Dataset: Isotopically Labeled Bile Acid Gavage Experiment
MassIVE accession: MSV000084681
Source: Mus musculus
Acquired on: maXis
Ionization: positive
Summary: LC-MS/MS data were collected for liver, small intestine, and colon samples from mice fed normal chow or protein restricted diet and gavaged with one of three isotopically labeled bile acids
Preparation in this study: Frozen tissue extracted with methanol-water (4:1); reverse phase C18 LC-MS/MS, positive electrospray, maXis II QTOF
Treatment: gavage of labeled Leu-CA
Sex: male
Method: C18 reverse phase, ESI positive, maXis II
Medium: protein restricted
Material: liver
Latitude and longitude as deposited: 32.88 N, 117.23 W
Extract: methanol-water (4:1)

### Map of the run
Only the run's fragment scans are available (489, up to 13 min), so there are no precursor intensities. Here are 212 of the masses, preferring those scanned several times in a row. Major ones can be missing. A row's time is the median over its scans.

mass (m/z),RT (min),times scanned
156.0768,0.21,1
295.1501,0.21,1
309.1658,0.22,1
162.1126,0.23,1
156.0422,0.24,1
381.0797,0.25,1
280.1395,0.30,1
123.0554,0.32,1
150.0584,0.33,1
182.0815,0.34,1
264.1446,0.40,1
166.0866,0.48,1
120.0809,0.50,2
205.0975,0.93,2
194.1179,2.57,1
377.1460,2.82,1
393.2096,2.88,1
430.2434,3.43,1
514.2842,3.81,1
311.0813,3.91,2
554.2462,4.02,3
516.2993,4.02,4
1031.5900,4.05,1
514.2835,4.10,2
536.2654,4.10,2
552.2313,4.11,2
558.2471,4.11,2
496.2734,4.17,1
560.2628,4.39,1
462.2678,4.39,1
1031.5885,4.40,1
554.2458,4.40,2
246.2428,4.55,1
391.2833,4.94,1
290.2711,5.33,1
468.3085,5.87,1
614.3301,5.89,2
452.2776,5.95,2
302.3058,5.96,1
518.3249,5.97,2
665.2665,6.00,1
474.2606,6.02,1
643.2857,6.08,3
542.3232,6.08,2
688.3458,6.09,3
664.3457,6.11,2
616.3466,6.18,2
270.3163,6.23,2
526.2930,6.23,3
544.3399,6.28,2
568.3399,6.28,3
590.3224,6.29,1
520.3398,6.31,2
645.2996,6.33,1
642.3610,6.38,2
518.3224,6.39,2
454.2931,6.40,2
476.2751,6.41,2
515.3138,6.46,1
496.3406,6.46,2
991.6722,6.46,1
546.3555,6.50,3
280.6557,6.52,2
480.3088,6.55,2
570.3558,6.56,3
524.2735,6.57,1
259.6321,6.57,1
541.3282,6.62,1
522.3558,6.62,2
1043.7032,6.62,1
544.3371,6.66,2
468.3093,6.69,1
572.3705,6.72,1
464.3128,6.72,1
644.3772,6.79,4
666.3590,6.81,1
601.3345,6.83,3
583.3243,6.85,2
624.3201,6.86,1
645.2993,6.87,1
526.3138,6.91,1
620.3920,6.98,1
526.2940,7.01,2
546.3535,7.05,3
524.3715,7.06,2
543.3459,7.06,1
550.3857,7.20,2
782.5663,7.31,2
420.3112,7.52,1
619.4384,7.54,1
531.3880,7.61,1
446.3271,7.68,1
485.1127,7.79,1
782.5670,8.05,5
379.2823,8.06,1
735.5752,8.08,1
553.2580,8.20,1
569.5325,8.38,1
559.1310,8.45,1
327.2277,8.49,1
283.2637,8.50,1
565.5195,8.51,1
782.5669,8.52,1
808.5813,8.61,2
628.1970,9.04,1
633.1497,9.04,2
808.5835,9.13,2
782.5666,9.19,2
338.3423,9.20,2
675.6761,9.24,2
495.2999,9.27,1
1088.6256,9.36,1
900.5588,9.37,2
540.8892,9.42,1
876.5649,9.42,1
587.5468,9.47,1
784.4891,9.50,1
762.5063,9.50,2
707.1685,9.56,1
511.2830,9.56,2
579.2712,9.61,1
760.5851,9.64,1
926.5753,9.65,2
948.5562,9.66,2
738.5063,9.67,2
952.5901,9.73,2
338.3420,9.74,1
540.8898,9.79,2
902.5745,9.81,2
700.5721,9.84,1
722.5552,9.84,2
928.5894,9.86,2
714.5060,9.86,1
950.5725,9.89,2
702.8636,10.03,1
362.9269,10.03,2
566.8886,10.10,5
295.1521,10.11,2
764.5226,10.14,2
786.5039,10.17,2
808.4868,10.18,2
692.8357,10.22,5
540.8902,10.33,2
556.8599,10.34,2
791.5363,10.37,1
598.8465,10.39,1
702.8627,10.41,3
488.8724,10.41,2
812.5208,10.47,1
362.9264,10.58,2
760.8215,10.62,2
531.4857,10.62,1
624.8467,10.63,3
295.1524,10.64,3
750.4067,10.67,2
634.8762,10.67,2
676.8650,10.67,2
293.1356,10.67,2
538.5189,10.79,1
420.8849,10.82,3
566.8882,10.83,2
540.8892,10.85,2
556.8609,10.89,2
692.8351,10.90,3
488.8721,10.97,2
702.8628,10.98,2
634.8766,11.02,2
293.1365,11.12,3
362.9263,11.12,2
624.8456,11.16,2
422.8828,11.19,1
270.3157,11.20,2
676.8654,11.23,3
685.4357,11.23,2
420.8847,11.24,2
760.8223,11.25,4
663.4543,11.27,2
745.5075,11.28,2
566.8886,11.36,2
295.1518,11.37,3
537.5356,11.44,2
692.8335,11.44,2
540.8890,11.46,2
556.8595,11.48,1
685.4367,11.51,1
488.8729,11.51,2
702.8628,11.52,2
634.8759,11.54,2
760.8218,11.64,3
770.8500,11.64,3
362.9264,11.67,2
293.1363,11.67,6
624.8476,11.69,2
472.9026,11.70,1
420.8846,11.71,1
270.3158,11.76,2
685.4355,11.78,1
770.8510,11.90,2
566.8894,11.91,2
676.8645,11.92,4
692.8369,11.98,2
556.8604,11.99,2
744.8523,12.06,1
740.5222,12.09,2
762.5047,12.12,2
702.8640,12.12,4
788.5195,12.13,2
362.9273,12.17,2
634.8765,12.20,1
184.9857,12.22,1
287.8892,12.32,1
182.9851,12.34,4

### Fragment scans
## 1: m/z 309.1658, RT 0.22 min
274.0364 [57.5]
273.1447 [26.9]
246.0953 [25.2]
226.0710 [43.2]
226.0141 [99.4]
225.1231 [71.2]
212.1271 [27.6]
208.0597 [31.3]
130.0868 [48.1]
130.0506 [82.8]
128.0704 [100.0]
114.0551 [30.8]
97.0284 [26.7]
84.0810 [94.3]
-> Likely fructosyl-lysine, NC(CCCCNCC(=O)C(O)C(O)C(O)CO)C(=O)O (C12H24N2O7, [M+H]+). Confidence 0.76. Class: Carboxylic acids and derivatives. A better scan would help confirm this.
Ranked candidates for C12H24N2O7 [M+H]+: fructosyl-lysine, NC(CCCCNCC(=O)C(O)C(O)C(O)CO)C(=O)O 76% | something else 24%
Annotated peaks: m/z 84.0810 C5H10N+ | m/z 97.0284 C5H5O2+ | m/z 114.0551 C5H8NO2+ | m/z 128.0704 C6H10NO2+ | m/z 130.0506 C5H8NO3+ | m/z 130.0868 C6H12NO2+ (*CCCCC(N)C(=O)O) | m/z 225.1231 C11H17N2O3+ | m/z 273.1447 C12H21N2O5+ loss of 2 H2O

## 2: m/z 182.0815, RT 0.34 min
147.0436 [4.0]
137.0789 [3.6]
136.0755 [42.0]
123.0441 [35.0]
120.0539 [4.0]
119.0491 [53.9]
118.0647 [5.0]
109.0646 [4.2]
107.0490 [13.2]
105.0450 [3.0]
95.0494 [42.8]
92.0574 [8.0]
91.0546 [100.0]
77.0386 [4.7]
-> C9H11NO3, seen as [M+H]+. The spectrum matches Tyrosine, NC(Cc1ccc(O)cc1)C(=O)O (MSI level 2). Stereochemistry is not determined. Compound class: Carboxylic acids and derivatives.
Annotated peaks: m/z 77.0386 C6H5+ phenyl | m/z 91.0546 C7H7+ benzyl/tropylium | m/z 95.0494 C6H7O+ (*c1ccc(O)cc1) | m/z 107.0490 C7H7O+ hydroxybenzyl | m/z 109.0646 C7H9O+ (*Cc1ccc(O)cc1) | m/z 118.0647 C8H8N+ loss of CH2O2 + H2O | m/z 119.0491 C8H7O+ loss of CH5NO2 | m/z 123.0441 C7H7O2+ loss of C2H5NO | m/z 136.0755 C8H10NO+ tyrosine immonium | m/z 147.0436 C9H7O2+ loss of H2O + NH3

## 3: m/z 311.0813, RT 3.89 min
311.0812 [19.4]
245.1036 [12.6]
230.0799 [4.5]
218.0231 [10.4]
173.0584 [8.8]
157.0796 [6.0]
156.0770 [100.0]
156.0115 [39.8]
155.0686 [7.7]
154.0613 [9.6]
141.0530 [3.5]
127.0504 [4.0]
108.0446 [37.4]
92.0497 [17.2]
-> Likely Sulfadimethoxine, COc1cc(NS(=O)(=O)c2ccc(N)cc2)nc(OC)n1 (C12H14N4O4S, [M+H]+). Confidence 0.79. Class: Benzene and substituted derivatives.
Ranked candidates for C12H14N4O4S [M+H]+: Sulfadimethoxine, COc1cc(NS(=O)(=O)c2ccc(N)cc2)nc(OC)n1 79% | sulphamoprine, COc1cc(OC)nc(NS(=O)(=O)c2ccc(N)cc2)n1 9% | Sulfadoxine, COc1ncnc(NS(=O)(=O)c2ccc(N)cc2)c1OC 5% | something else 7%
Annotated peaks: m/z 92.0497 C6H6N+ (*c1ccc(N)cc1) | m/z 108.0446 C6H6NO+ | m/z 154.0613 C6H8N3O2+ (*Nc1cc(OC)nc(OC)n1) | m/z 156.0115 C6H6NO2S+ (*S(=O)(=O)c1ccc(N)cc1) | m/z 156.0770 C6H10N3O2+ (*Nc1cc(OC)nc(OC)n1) | m/z 218.0231 C6H8N3O4S+ (*S(=O)(=O)Nc1cc(OC)nc(OC)n1) | m/z 245.1036 C12H13N4O2+ loss of H2O2S | m/z 311.0812 precursor

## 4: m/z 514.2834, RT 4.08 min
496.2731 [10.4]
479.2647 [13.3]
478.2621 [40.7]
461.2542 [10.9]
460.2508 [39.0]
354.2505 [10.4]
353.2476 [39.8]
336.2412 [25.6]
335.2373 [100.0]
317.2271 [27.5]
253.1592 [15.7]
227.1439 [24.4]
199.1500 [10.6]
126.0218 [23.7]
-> Likely 7-oxo-taurodeoxycholate, CC(CCC(=O)NCCS(=O)(=O)O)C1CCC2C3C(=O)CC4CC(O)CCC4(C)C3CC(O)C12C (C26H43NO7S, [M+H]+). Confidence 0.70. Class: Steroids and steroid derivatives.
Ranked candidates for C26H43NO7S [M+H]+: 7-oxo-taurodeoxycholate, CC(CCC(=O)NCCS(=O)(=O)O)C1CCC2C3C(=O)CC4CC(O)CCC4(C)C3CC(O)C12C 70% | something else 30%
Annotated peaks: m/z 126.0218 C2H8NO3S+ | m/z 227.1439 C16H19O+ | m/z 253.1592 C18H21O+ | m/z 317.2271 C24H29+ | m/z 335.2373 C24H31O+ | m/z 353.2476 C24H33O2+ | m/z 460.2508 C26H38NO4S+ loss of 3 H2O | m/z 478.2621 C26H40NO5S+ loss of 2 H2O | m/z 496.2731 C26H42NO6S+ loss of H2O

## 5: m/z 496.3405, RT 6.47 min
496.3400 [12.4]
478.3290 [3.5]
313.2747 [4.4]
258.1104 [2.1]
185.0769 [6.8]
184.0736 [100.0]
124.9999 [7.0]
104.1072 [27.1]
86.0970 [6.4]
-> Level 3: LPC 16:0 | C24H50NO7P | [M+H]+. The spectrum gives chain length, not branching or attachment site.
Annotated peaks: m/z 86.0970 C5H12N+ | m/z 104.1072 C5H14NO+ | m/z 124.9999 C2H6O4P+ | m/z 184.0736 C5H15NO4P+ | m/z 313.2747 C19H37O3+ | m/z 496.3400 precursor

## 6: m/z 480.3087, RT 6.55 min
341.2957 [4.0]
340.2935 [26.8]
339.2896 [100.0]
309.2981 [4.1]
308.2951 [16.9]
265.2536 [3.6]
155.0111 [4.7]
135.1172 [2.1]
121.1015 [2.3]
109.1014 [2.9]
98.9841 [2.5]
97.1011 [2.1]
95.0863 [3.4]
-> lysophosphatidylethanolamine; LPE 18:1; C23H46NO7P; [M+H]+. Double-bond position and branching are not determined.
Annotated peaks: m/z 155.0111 C3H8O5P+ | m/z 308.2951 C20H38NO+ | m/z 339.2896 C21H39O3+

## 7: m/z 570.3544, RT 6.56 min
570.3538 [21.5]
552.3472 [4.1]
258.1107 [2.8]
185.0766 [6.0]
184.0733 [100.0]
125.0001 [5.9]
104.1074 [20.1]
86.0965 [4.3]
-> Fragments are those of a lysophosphatidylcholine. Mass fits LPC 22:5, C30H52NO7P, as [M+H]+.
Annotated peaks: m/z 86.0965 C5H12N+ | m/z 104.1074 C5H14NO+ | m/z 125.0001 C2H6O4P+ | m/z 184.0733 C5H15NO4P+ | m/z 552.3472 C30H51NO6P+ loss of H2O

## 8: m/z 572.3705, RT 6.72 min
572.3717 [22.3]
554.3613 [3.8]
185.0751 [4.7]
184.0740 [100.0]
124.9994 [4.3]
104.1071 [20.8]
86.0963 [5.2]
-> lysophosphatidylcholine; LPC 22:4; C30H54NO7P; [M+H]+.
Annotated peaks: m/z 86.0963 C5H12N+ | m/z 104.1071 C5H14NO+ | m/z 124.9994 C2H6O4P+ | m/z 184.0740 C5H15NO4P+ | m/z 572.3717 precursor

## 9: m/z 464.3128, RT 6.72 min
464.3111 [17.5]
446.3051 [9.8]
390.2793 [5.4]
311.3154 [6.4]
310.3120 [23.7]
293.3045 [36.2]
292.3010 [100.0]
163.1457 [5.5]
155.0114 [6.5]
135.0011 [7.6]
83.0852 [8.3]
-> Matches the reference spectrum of LPE O-18:2: C23H46NO6P, ion [M+H]+. Double-bond position and branching are not determined. Compound class: ether lysophosphatidylethanolamine.
Annotated peaks: m/z 155.0114 C3H8O5P+ | m/z 292.3010 C20H38N+ | m/z 310.3120 C20H40NO+ | m/z 446.3051 C23H45NO5P+ loss of H2O | m/z 464.3111 precursor

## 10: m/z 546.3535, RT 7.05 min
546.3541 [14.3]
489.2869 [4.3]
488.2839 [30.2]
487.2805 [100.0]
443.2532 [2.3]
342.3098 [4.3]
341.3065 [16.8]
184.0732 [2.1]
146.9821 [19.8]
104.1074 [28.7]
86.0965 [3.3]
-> [M+Na]+ of LPC 18:0, C26H54NO7P; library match, given at the level the spectrum supports. (lysophosphatidylcholine).
Annotated peaks: m/z 86.0965 C5H12N+ | m/z 104.1074 C5H14NO+ | m/z 146.9821 C2H5NaO4P+ | m/z 341.3065 C21H41O3+ | m/z 487.2805 C23H45NaO7P+ loss of C3H9N | m/z 546.3541 precursor

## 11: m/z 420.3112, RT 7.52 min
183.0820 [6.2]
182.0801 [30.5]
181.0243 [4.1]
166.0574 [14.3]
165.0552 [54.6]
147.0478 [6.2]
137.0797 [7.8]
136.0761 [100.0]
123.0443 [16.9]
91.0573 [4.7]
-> Tyr-C16:0, C25H41NO4, [M+H]+, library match (level 2). SMILES CCCCCCCCCCCCCCCC(=O)NC(Cc1ccc(O)cc1)C(=O)O Chain isomers are possible. (Organic acids and derivatives / Carboxylic acids and derivatives).
Annotated peaks: m/z 123.0443 C7H7O2+ | m/z 136.0761 C8H10NO+ | m/z 165.0552 C9H9O3+

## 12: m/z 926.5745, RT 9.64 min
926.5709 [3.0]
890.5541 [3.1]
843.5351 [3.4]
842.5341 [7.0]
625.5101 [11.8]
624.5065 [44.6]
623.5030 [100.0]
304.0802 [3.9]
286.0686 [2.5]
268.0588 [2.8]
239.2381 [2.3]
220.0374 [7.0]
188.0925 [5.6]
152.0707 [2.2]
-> [M+H]+ of C49H84NO13P; a weak lead is CCC=CCC=CCC=CCC=CCC=CCC=CCCC(=O)OC(COC(=O)CCCCCCCCCCCCCCC)COP(=O)(O)OCCNCC1(O)OCC(O)C(O)C1O or something close to it. Confidence 0.57. Class: Glycerophospholipids.
Annotated peaks: m/z 188.0925 C8H14NO4+ | m/z 220.0374 C7H11NO5P+ | m/z 842.5341 C48H77NO9P+ | m/z 926.5709 precursor

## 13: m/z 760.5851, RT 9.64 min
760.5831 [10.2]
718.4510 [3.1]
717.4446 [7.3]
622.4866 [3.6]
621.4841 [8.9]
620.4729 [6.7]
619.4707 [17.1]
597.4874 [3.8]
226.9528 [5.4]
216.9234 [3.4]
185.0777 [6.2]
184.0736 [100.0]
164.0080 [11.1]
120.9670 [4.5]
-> [M+H]+ of PC 34:1, C42H82NO8P (rule-based lipid annotation). Sum composition; the individual chains are not resolved.
Annotated peaks: m/z 184.0736 C5H15NO4P+ | m/z 619.4707 C34H68O7P+ | m/z 621.4841 C34H70O7P+ | m/z 760.5831 precursor

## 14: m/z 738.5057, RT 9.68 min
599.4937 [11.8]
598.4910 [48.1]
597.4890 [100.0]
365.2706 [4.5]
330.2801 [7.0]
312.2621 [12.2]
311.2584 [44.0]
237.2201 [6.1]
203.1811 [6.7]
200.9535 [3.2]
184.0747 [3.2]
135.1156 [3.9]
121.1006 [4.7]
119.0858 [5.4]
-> PE 36:5, C41H72NO8P, [M+H]+; phosphatidylethanolamine by its class-specific fragments. Sum composition; the individual chains are not resolved.
Annotated peaks: m/z 119.0858 C9H11+ | m/z 121.1006 C9H13+ | m/z 311.2584 C19H35O3+ | m/z 330.2801 C22H36NO+ | m/z 365.2706 C22H37O4+ | m/z 597.4890 C39H65O4+

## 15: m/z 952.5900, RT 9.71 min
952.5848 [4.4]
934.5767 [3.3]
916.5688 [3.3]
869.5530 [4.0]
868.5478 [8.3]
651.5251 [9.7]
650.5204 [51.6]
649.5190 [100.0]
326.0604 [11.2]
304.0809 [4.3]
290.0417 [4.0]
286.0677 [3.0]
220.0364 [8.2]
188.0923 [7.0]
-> [M+H]+ of C51H86NO13P; a weak lead is CCC=CCC=CCC=CCC=CCC=CCC=CCCC(=O)OC(COC(=O)CCCCCCCC=CCCCCCCCC)COP(=O)(O)OCCNCC1(O)OCC(O)C(O)C1O or something close to it. Confidence 0.51.
Ranked candidates for C51H86NO13P [M+H]+: CCC=CCC=CCC=CCC=CCC=CCC=CCCC(=O)OC(COC(=O)CCCCCCCC=CCCCCCCCC)COP(=O)(O)OCCNCC1(O)OCC(O)C(O)C1O 37% | CCC=CCC=CCC=CCC=CCC=CCC=CCCC(=O)OCC(COP(=O)(O)OCCNCC1(O)OCC(O)C(O)C1O)OC(=O)CCCCCCCC=CCCCCCCCC 10% | something else 53%
Annotated peaks: m/z 188.0923 C8H14NO4+ | m/z 220.0364 C7H11NO5P+ | m/z 650.5204 C35H72NO9+ | m/z 952.5848 precursor

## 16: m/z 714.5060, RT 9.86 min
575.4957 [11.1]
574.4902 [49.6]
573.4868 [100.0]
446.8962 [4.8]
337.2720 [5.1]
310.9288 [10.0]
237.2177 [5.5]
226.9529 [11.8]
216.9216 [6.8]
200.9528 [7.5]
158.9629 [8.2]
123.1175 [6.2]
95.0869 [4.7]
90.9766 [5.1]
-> Fragments are those of a phosphatidylethanolamine. Mass fits PE 34:3, C39H72NO8P, as [M+H]+. Sum composition; the individual chains are not resolved.
Annotated peaks: m/z 123.1175 C9H15+ | m/z 573.4868 C37H65O4+

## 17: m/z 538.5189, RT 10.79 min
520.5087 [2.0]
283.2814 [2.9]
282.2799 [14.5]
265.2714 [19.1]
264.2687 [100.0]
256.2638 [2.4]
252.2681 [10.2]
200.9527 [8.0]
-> Cer 18:1;O2/16:0, C34H67NO3, [M+H]+; ceramide by its class-specific fragments. Double-bond positions are not determined.
Annotated peaks: m/z 252.2681 C17H34N+ | m/z 264.2687 C18H34N+ | m/z 282.2799 C18H36NO+

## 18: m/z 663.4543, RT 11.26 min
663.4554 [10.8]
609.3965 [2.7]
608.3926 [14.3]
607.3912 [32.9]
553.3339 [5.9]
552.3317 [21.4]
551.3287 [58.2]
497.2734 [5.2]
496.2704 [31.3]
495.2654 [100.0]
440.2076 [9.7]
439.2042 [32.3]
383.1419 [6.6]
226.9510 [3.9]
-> Level 2: Tris(2,4-di-tert-butylphenyl)phosphate | C42H63O4P | [M+H]+ | CC(C)(C)c1ccc(OP(=O)(Oc2ccc(C(C)(C)C)cc2C(C)(C)C)Oc2ccc(C(C)(C)C)cc2C(C)(C)C)c(C(C)(C)C)c1 Isomers are not excluded. Belongs to Organic acids and derivatives / Organic phosphoric acids and derivatives.
Annotated peaks: m/z 383.1419 C22H24O4P+ | m/z 439.2042 C26H32O4P+ | m/z 495.2654 C30H40O4P+ | m/z 551.3287 C34H48O4P+ | m/z 607.3912 C38H56O4P+ loss of C4H8 | m/z 663.4554 precursor

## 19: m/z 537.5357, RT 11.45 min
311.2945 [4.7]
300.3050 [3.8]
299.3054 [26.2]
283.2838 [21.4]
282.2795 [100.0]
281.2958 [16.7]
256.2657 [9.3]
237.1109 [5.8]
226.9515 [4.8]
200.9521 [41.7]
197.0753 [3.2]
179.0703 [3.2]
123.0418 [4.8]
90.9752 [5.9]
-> [M+H]+ of C34H68N2O2; a weak lead is N-[2-(hexadecanoylamino)ethyl]hexadecanamide, CCCCCCCCCCCCCCCC(=O)NCCNC(=O)CCCCCCCCCCCCCCC or something close to it. Confidence 0.67. Class: Fatty Acyls. A better scan would help confirm this.
Annotated peaks: m/z 281.2958 C18H37N2+ | m/z 282.2795 C18H36NO+ | m/z 299.3054 C18H39N2O+ | m/z 311.2945 C20H39O2+

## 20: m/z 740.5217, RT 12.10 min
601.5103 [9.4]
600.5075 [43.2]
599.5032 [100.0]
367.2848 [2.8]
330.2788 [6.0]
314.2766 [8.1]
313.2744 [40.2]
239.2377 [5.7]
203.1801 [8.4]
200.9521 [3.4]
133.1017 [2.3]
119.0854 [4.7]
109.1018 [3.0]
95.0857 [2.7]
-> Fragments are those of a phosphatidylethanolamine. Mass fits PE 36:4, C41H74NO8P, as [M+H]+.
Annotated peaks: m/z 119.0854 C9H11+ | m/z 203.1801 C15H23+ | m/z 239.2377 C16H31O+ | m/z 313.2744 C19H37O3+ | m/z 330.2788 C22H36NO+ | m/z 599.5032 C39H67O4+

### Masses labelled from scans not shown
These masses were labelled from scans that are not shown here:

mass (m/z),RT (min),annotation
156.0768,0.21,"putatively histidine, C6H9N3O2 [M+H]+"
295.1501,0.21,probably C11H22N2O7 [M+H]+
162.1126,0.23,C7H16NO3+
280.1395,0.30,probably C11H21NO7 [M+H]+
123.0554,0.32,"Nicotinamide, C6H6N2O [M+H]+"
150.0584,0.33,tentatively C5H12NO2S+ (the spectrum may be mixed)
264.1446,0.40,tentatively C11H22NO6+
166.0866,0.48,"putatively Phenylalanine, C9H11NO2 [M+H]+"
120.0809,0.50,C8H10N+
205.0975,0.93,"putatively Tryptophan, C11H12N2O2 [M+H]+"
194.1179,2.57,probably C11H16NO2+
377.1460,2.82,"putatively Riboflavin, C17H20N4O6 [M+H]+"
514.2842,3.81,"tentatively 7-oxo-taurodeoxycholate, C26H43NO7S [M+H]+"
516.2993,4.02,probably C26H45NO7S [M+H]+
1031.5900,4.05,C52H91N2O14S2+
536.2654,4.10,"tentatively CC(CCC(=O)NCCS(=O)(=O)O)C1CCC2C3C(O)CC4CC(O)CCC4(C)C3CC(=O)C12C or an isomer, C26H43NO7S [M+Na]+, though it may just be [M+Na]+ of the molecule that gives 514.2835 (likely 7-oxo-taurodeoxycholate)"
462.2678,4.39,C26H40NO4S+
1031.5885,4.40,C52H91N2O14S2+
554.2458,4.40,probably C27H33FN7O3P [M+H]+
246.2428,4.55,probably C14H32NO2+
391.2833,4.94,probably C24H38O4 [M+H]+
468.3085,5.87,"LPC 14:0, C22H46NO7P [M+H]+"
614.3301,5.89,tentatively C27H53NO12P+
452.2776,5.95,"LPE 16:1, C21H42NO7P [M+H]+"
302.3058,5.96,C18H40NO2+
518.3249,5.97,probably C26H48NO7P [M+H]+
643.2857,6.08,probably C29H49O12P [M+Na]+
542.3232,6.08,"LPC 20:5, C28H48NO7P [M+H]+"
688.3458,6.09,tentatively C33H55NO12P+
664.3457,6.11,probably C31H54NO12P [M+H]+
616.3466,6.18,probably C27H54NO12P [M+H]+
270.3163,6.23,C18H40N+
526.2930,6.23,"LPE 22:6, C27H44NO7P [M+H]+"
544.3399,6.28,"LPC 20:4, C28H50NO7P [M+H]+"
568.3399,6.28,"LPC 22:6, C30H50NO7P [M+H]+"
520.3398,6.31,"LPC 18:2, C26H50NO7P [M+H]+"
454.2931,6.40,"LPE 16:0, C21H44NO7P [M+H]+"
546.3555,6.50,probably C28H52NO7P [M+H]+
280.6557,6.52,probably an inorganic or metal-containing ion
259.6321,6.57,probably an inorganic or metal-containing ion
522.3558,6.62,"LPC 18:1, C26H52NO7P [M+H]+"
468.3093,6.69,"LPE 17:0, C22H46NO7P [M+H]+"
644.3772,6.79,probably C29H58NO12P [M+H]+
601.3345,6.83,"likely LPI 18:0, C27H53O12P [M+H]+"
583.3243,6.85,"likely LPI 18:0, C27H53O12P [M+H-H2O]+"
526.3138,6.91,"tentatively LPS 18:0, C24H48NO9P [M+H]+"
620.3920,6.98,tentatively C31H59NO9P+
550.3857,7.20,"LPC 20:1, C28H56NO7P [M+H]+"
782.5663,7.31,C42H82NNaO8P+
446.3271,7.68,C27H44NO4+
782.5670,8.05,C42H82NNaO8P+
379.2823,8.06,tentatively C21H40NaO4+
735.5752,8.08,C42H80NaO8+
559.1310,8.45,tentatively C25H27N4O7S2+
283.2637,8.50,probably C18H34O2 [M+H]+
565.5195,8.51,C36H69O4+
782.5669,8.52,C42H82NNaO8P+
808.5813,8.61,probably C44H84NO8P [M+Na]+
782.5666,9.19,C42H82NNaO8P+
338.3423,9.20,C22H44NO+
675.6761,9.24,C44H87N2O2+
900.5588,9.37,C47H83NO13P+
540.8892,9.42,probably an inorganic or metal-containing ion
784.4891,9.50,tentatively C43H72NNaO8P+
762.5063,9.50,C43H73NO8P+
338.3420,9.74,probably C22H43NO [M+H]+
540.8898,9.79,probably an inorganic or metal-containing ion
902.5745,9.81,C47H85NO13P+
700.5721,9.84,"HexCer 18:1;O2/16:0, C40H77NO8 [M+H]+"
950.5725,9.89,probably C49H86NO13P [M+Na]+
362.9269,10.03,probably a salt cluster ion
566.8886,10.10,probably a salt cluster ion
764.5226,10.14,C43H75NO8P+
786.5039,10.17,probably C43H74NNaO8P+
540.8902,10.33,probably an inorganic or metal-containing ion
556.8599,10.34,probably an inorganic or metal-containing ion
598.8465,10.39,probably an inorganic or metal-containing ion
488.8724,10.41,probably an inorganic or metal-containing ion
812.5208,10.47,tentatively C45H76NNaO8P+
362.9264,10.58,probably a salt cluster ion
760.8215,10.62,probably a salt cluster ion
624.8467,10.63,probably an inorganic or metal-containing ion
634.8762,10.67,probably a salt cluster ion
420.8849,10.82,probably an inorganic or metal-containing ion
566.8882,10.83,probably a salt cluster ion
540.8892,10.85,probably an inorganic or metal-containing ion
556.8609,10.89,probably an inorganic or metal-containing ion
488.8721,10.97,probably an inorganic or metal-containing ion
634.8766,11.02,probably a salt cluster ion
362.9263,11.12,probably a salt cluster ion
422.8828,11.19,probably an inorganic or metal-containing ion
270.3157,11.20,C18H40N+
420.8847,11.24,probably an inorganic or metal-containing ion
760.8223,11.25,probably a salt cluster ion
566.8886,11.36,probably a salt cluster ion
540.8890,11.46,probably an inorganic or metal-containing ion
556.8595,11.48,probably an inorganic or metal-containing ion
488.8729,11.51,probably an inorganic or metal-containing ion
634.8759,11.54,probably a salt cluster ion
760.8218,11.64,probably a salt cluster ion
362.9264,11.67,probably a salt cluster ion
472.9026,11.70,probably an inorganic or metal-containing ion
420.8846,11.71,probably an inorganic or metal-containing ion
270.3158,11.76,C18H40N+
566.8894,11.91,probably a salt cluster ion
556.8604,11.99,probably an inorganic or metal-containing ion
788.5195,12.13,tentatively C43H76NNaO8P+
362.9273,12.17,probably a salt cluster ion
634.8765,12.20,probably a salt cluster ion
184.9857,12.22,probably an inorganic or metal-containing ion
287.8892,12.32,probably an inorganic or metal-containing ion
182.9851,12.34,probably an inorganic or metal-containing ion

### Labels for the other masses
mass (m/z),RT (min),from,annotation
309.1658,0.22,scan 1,"likely fructosyl-lysine, C12H24N2O7 [M+H]+"
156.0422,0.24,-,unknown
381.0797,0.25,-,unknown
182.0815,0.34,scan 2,"putatively Tyrosine, C9H11NO3 [M+H]+"
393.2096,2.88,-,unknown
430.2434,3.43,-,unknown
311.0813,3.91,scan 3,"likely Sulfadimethoxine, C12H14N4O4S [M+H]+, often an added standard"
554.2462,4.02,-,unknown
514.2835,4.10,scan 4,"likely 7-oxo-taurodeoxycholate, C26H43NO7S [M+H]+"
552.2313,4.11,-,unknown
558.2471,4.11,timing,probably [M+2Na-H]+ of the molecule that gives 514.2835 (likely 7-oxo-taurodeoxycholate)
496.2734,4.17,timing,probably [M+H-H2O]+ of the molecule that gives 514.2835 (likely 7-oxo-taurodeoxycholate)
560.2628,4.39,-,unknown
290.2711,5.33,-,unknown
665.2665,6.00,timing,probably [M+2Na-H]+ of the molecule that gives 643.2857 (C29H49O12P)
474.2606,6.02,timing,probably [M+Na]+ of the molecule that gives 452.2776 (LPE 16:1)
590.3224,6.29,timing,probably [M+Na]+ of the molecule that gives 568.3399 (LPC 22:6)
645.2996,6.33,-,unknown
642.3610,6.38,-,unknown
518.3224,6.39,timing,probably [M+Na]+ of the molecule that gives 496.3406 (LPC 16:0)
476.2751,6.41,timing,probably [M+Na]+ of the molecule that gives 454.2931 (LPE 16:0)
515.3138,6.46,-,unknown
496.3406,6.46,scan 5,"LPC 16:0, C24H50NO7P [M+H]+"
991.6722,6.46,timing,probably [2M+H]+ of the molecule that gives 496.3406 (LPC 16:0)
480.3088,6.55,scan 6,"LPE 18:1, C23H46NO7P [M+H]+"
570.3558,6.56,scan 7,"LPC 22:5, C30H52NO7P [M+H]+"
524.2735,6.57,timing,probably [M+2Na-H]+ of the molecule that gives 480.3088 (LPE 18:1)
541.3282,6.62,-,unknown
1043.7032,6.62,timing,probably [2M+H]+ of the molecule that gives 522.3558 (LPC 18:1)
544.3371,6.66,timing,probably [M+Na]+ of the molecule that gives 522.3558 (LPC 18:1)
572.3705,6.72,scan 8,"LPC 22:4, C30H54NO7P [M+H]+"
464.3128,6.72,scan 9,"putatively LPE O-18:2, C23H46NO6P [M+H]+"
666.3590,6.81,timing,probably [M+Na]+ of the molecule that gives 644.3772 (C29H58NO12P)
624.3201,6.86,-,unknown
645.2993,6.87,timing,probably [M+2Na-H]+ of the molecule that gives 601.3345 (likely LPI 18:0)
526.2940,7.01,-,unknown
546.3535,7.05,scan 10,"putatively LPC 18:0, C26H54NO7P [M+Na]+"
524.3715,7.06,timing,probably [M+H]+ of the molecule that gives 546.3535 (putatively LPC 18:0)
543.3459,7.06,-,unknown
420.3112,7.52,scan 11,"putatively Tyr-C16:0 or an isomer, C25H41NO4 [M+H]+"
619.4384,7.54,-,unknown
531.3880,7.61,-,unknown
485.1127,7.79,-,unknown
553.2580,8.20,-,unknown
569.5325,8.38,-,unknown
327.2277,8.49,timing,probably [M+2Na-H]+ of the molecule that gives 283.2637 (C18H34O2)
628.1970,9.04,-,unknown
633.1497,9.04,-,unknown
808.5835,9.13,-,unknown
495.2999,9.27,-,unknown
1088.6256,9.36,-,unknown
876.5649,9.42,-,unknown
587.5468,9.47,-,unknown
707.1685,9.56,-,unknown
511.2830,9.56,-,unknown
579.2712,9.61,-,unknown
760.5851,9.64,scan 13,"PC 34:1, C42H82NO8P [M+H]+"
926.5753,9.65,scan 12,"tentatively CCC=CCC=CCC=CCC=CCC=CCC=CCCC(=O)OC(COC(=O)CCCCCCCCCCCCCCC)COP(=O)(O)OCCNCC1(O)OCC(O)C(O)C1O or an isomer, C49H84NO13P [M+H]+"
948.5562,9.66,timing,probably [M+Na]+ of the molecule that gives 926.5753 (C49H84NO13P)
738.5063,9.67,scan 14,"PE 36:5, C41H72NO8P [M+H]+"
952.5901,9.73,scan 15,"tentatively CCC=CCC=CCC=CCC=CCC=CCC=CCCC(=O)OC(COC(=O)CCCCCCCC=CCCCCCCCC)COP(=O)(O)OCCNCC1(O)OCC(O)C(O)C1O or an isomer, C51H86NO13P [M+H]+"
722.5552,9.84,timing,probably [M+Na]+ of the molecule that gives 700.5721 (HexCer 18:1;O2/16:0)
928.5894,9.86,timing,probably [M+H]+ of the molecule that gives 950.5725 (C49H86NO13P)
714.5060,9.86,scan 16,"PE 34:3, C39H72NO8P [M+H]+"
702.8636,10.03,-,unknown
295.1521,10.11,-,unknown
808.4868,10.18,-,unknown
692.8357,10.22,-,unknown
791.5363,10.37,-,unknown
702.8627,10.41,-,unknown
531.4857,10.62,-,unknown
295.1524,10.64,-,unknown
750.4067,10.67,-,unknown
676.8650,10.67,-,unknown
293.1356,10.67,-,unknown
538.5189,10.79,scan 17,"Cer 18:1;O2/16:0, C34H67NO3 [M+H]+"
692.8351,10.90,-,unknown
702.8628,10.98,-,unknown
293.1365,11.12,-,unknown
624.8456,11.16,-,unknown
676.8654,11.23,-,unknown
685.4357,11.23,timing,"probably [M+Na]+ of the molecule that gives 663.4543 (putatively Tris(2,4-di-tert-butylphenyl)phosphate), usually a lab contaminant"
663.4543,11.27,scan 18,"putatively Tris(2,4-di-tert-butylphenyl)phosphate, C42H63O4P [M+H]+, usually a lab contaminant"
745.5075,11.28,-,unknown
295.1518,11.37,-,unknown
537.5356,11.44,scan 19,"tentatively N-[2-(hexadecanoylamino)ethyl]hexadecanamide or an isomer, C34H68N2O2 [M+H]+, usually a lab contaminant"
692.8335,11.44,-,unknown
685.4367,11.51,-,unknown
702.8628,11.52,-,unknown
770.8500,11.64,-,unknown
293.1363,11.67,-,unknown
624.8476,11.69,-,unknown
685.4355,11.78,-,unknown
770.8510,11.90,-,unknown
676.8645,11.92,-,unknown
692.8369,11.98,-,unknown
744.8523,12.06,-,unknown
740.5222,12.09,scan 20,"PE 36:4, C41H74NO8P [M+H]+"
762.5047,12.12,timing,probably [M+Na]+ of the molecule that gives 740.5222 (PE 36:4)
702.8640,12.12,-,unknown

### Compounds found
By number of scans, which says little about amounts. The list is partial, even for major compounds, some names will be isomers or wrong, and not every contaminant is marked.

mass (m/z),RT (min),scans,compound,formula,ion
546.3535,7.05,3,putatively LPC 18:0,C26H54NO7P,[M+Na]+
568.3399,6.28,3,LPC 22:6,C30H50NO7P,[M+H]+
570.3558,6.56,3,LPC 22:5,C30H52NO7P,[M+H]+
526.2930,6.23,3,LPE 22:6,C27H44NO7P,[M+H]+
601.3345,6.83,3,likely LPI 18:0,C27H53O12P,[M+H]+
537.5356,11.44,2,"tentatively N-[2-(hexadecanoylamino)ethyl]hexadecanamide or an isomer, usually a lab contaminant",C34H68N2O2,[M+H]+
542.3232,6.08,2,LPC 20:5,C28H48NO7P,[M+H]+
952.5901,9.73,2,tentatively CCC=CCC=CCC=CCC=CCC=CCC=CCCC(=O)OC(COC(=O)CCCCCCCC=CCCCCCCCC)COP(=O)(O)OCCNCC1(O)OCC(O)C(O)C1O or an isomer,C51H86NO13P,[M+H]+
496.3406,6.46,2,LPC 16:0,C24H50NO7P,[M+H]+
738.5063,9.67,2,PE 36:5,C41H72NO8P,[M+H]+
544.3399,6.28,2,LPC 20:4,C28H50NO7P,[M+H]+
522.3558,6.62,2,LPC 18:1,C26H52NO7P,[M+H]+
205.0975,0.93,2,putatively Tryptophan,C11H12N2O2,[M+H]+
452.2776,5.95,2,LPE 16:1,C21H42NO7P,[M+H]+
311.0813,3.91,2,"likely Sulfadimethoxine, often an added standard",C12H14N4O4S,[M+H]+
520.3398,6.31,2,LPC 18:2,C26H50NO7P,[M+H]+
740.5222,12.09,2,PE 36:4,C41H74NO8P,[M+H]+
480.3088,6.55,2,LPE 18:1,C23H46NO7P,[M+H]+
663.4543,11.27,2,"putatively Tris(2,4-di-tert-butylphenyl)phosphate, usually a lab contaminant",C42H63O4P,[M+H]+
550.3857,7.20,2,LPC 20:1,C28H56NO7P,[M+H]+
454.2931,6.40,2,LPE 16:0,C21H44NO7P,[M+H]+
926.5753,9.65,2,tentatively CCC=CCC=CCC=CCC=CCC=CCC=CCCC(=O)OC(COC(=O)CCCCCCCCCCCCCCC)COP(=O)(O)OCCNCC1(O)OCC(O)C(O)C1O or an isomer,C49H84NO13P,[M+H]+
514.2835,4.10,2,likely 7-oxo-taurodeoxycholate,C26H43NO7S,[M+H]+
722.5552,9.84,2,HexCer 18:1;O2/16:0,C40H77NO8,probably [M+Na]+
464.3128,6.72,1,putatively LPE O-18:2,C23H46NO6P,[M+H]+
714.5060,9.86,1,PE 34:3,C39H72NO8P,[M+H]+
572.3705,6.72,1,LPC 22:4,C30H54NO7P,[M+H]+
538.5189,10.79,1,Cer 18:1;O2/16:0,C34H67NO3,[M+H]+
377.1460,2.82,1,putatively Riboflavin,C17H20N4O6,[M+H]+
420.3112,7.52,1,putatively Tyr-C16:0 or an isomer,C25H41NO4,[M+H]+
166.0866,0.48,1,putatively Phenylalanine,C9H11NO2,[M+H]+
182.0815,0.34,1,putatively Tyrosine,C9H11NO3,[M+H]+
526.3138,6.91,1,tentatively LPS 18:0,C24H48NO9P,[M+H]+
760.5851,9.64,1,PC 34:1,C42H82NO8P,[M+H]+
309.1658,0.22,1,likely fructosyl-lysine,C12H24N2O7,[M+H]+
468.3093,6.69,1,LPE 17:0,C22H46NO7P,[M+H]+
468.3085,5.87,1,LPC 14:0,C22H46NO7P,[M+H]+
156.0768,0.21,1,putatively histidine,C6H9N3O2,[M+H]+
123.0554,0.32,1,Nicotinamide,C6H6N2O,[M+H]+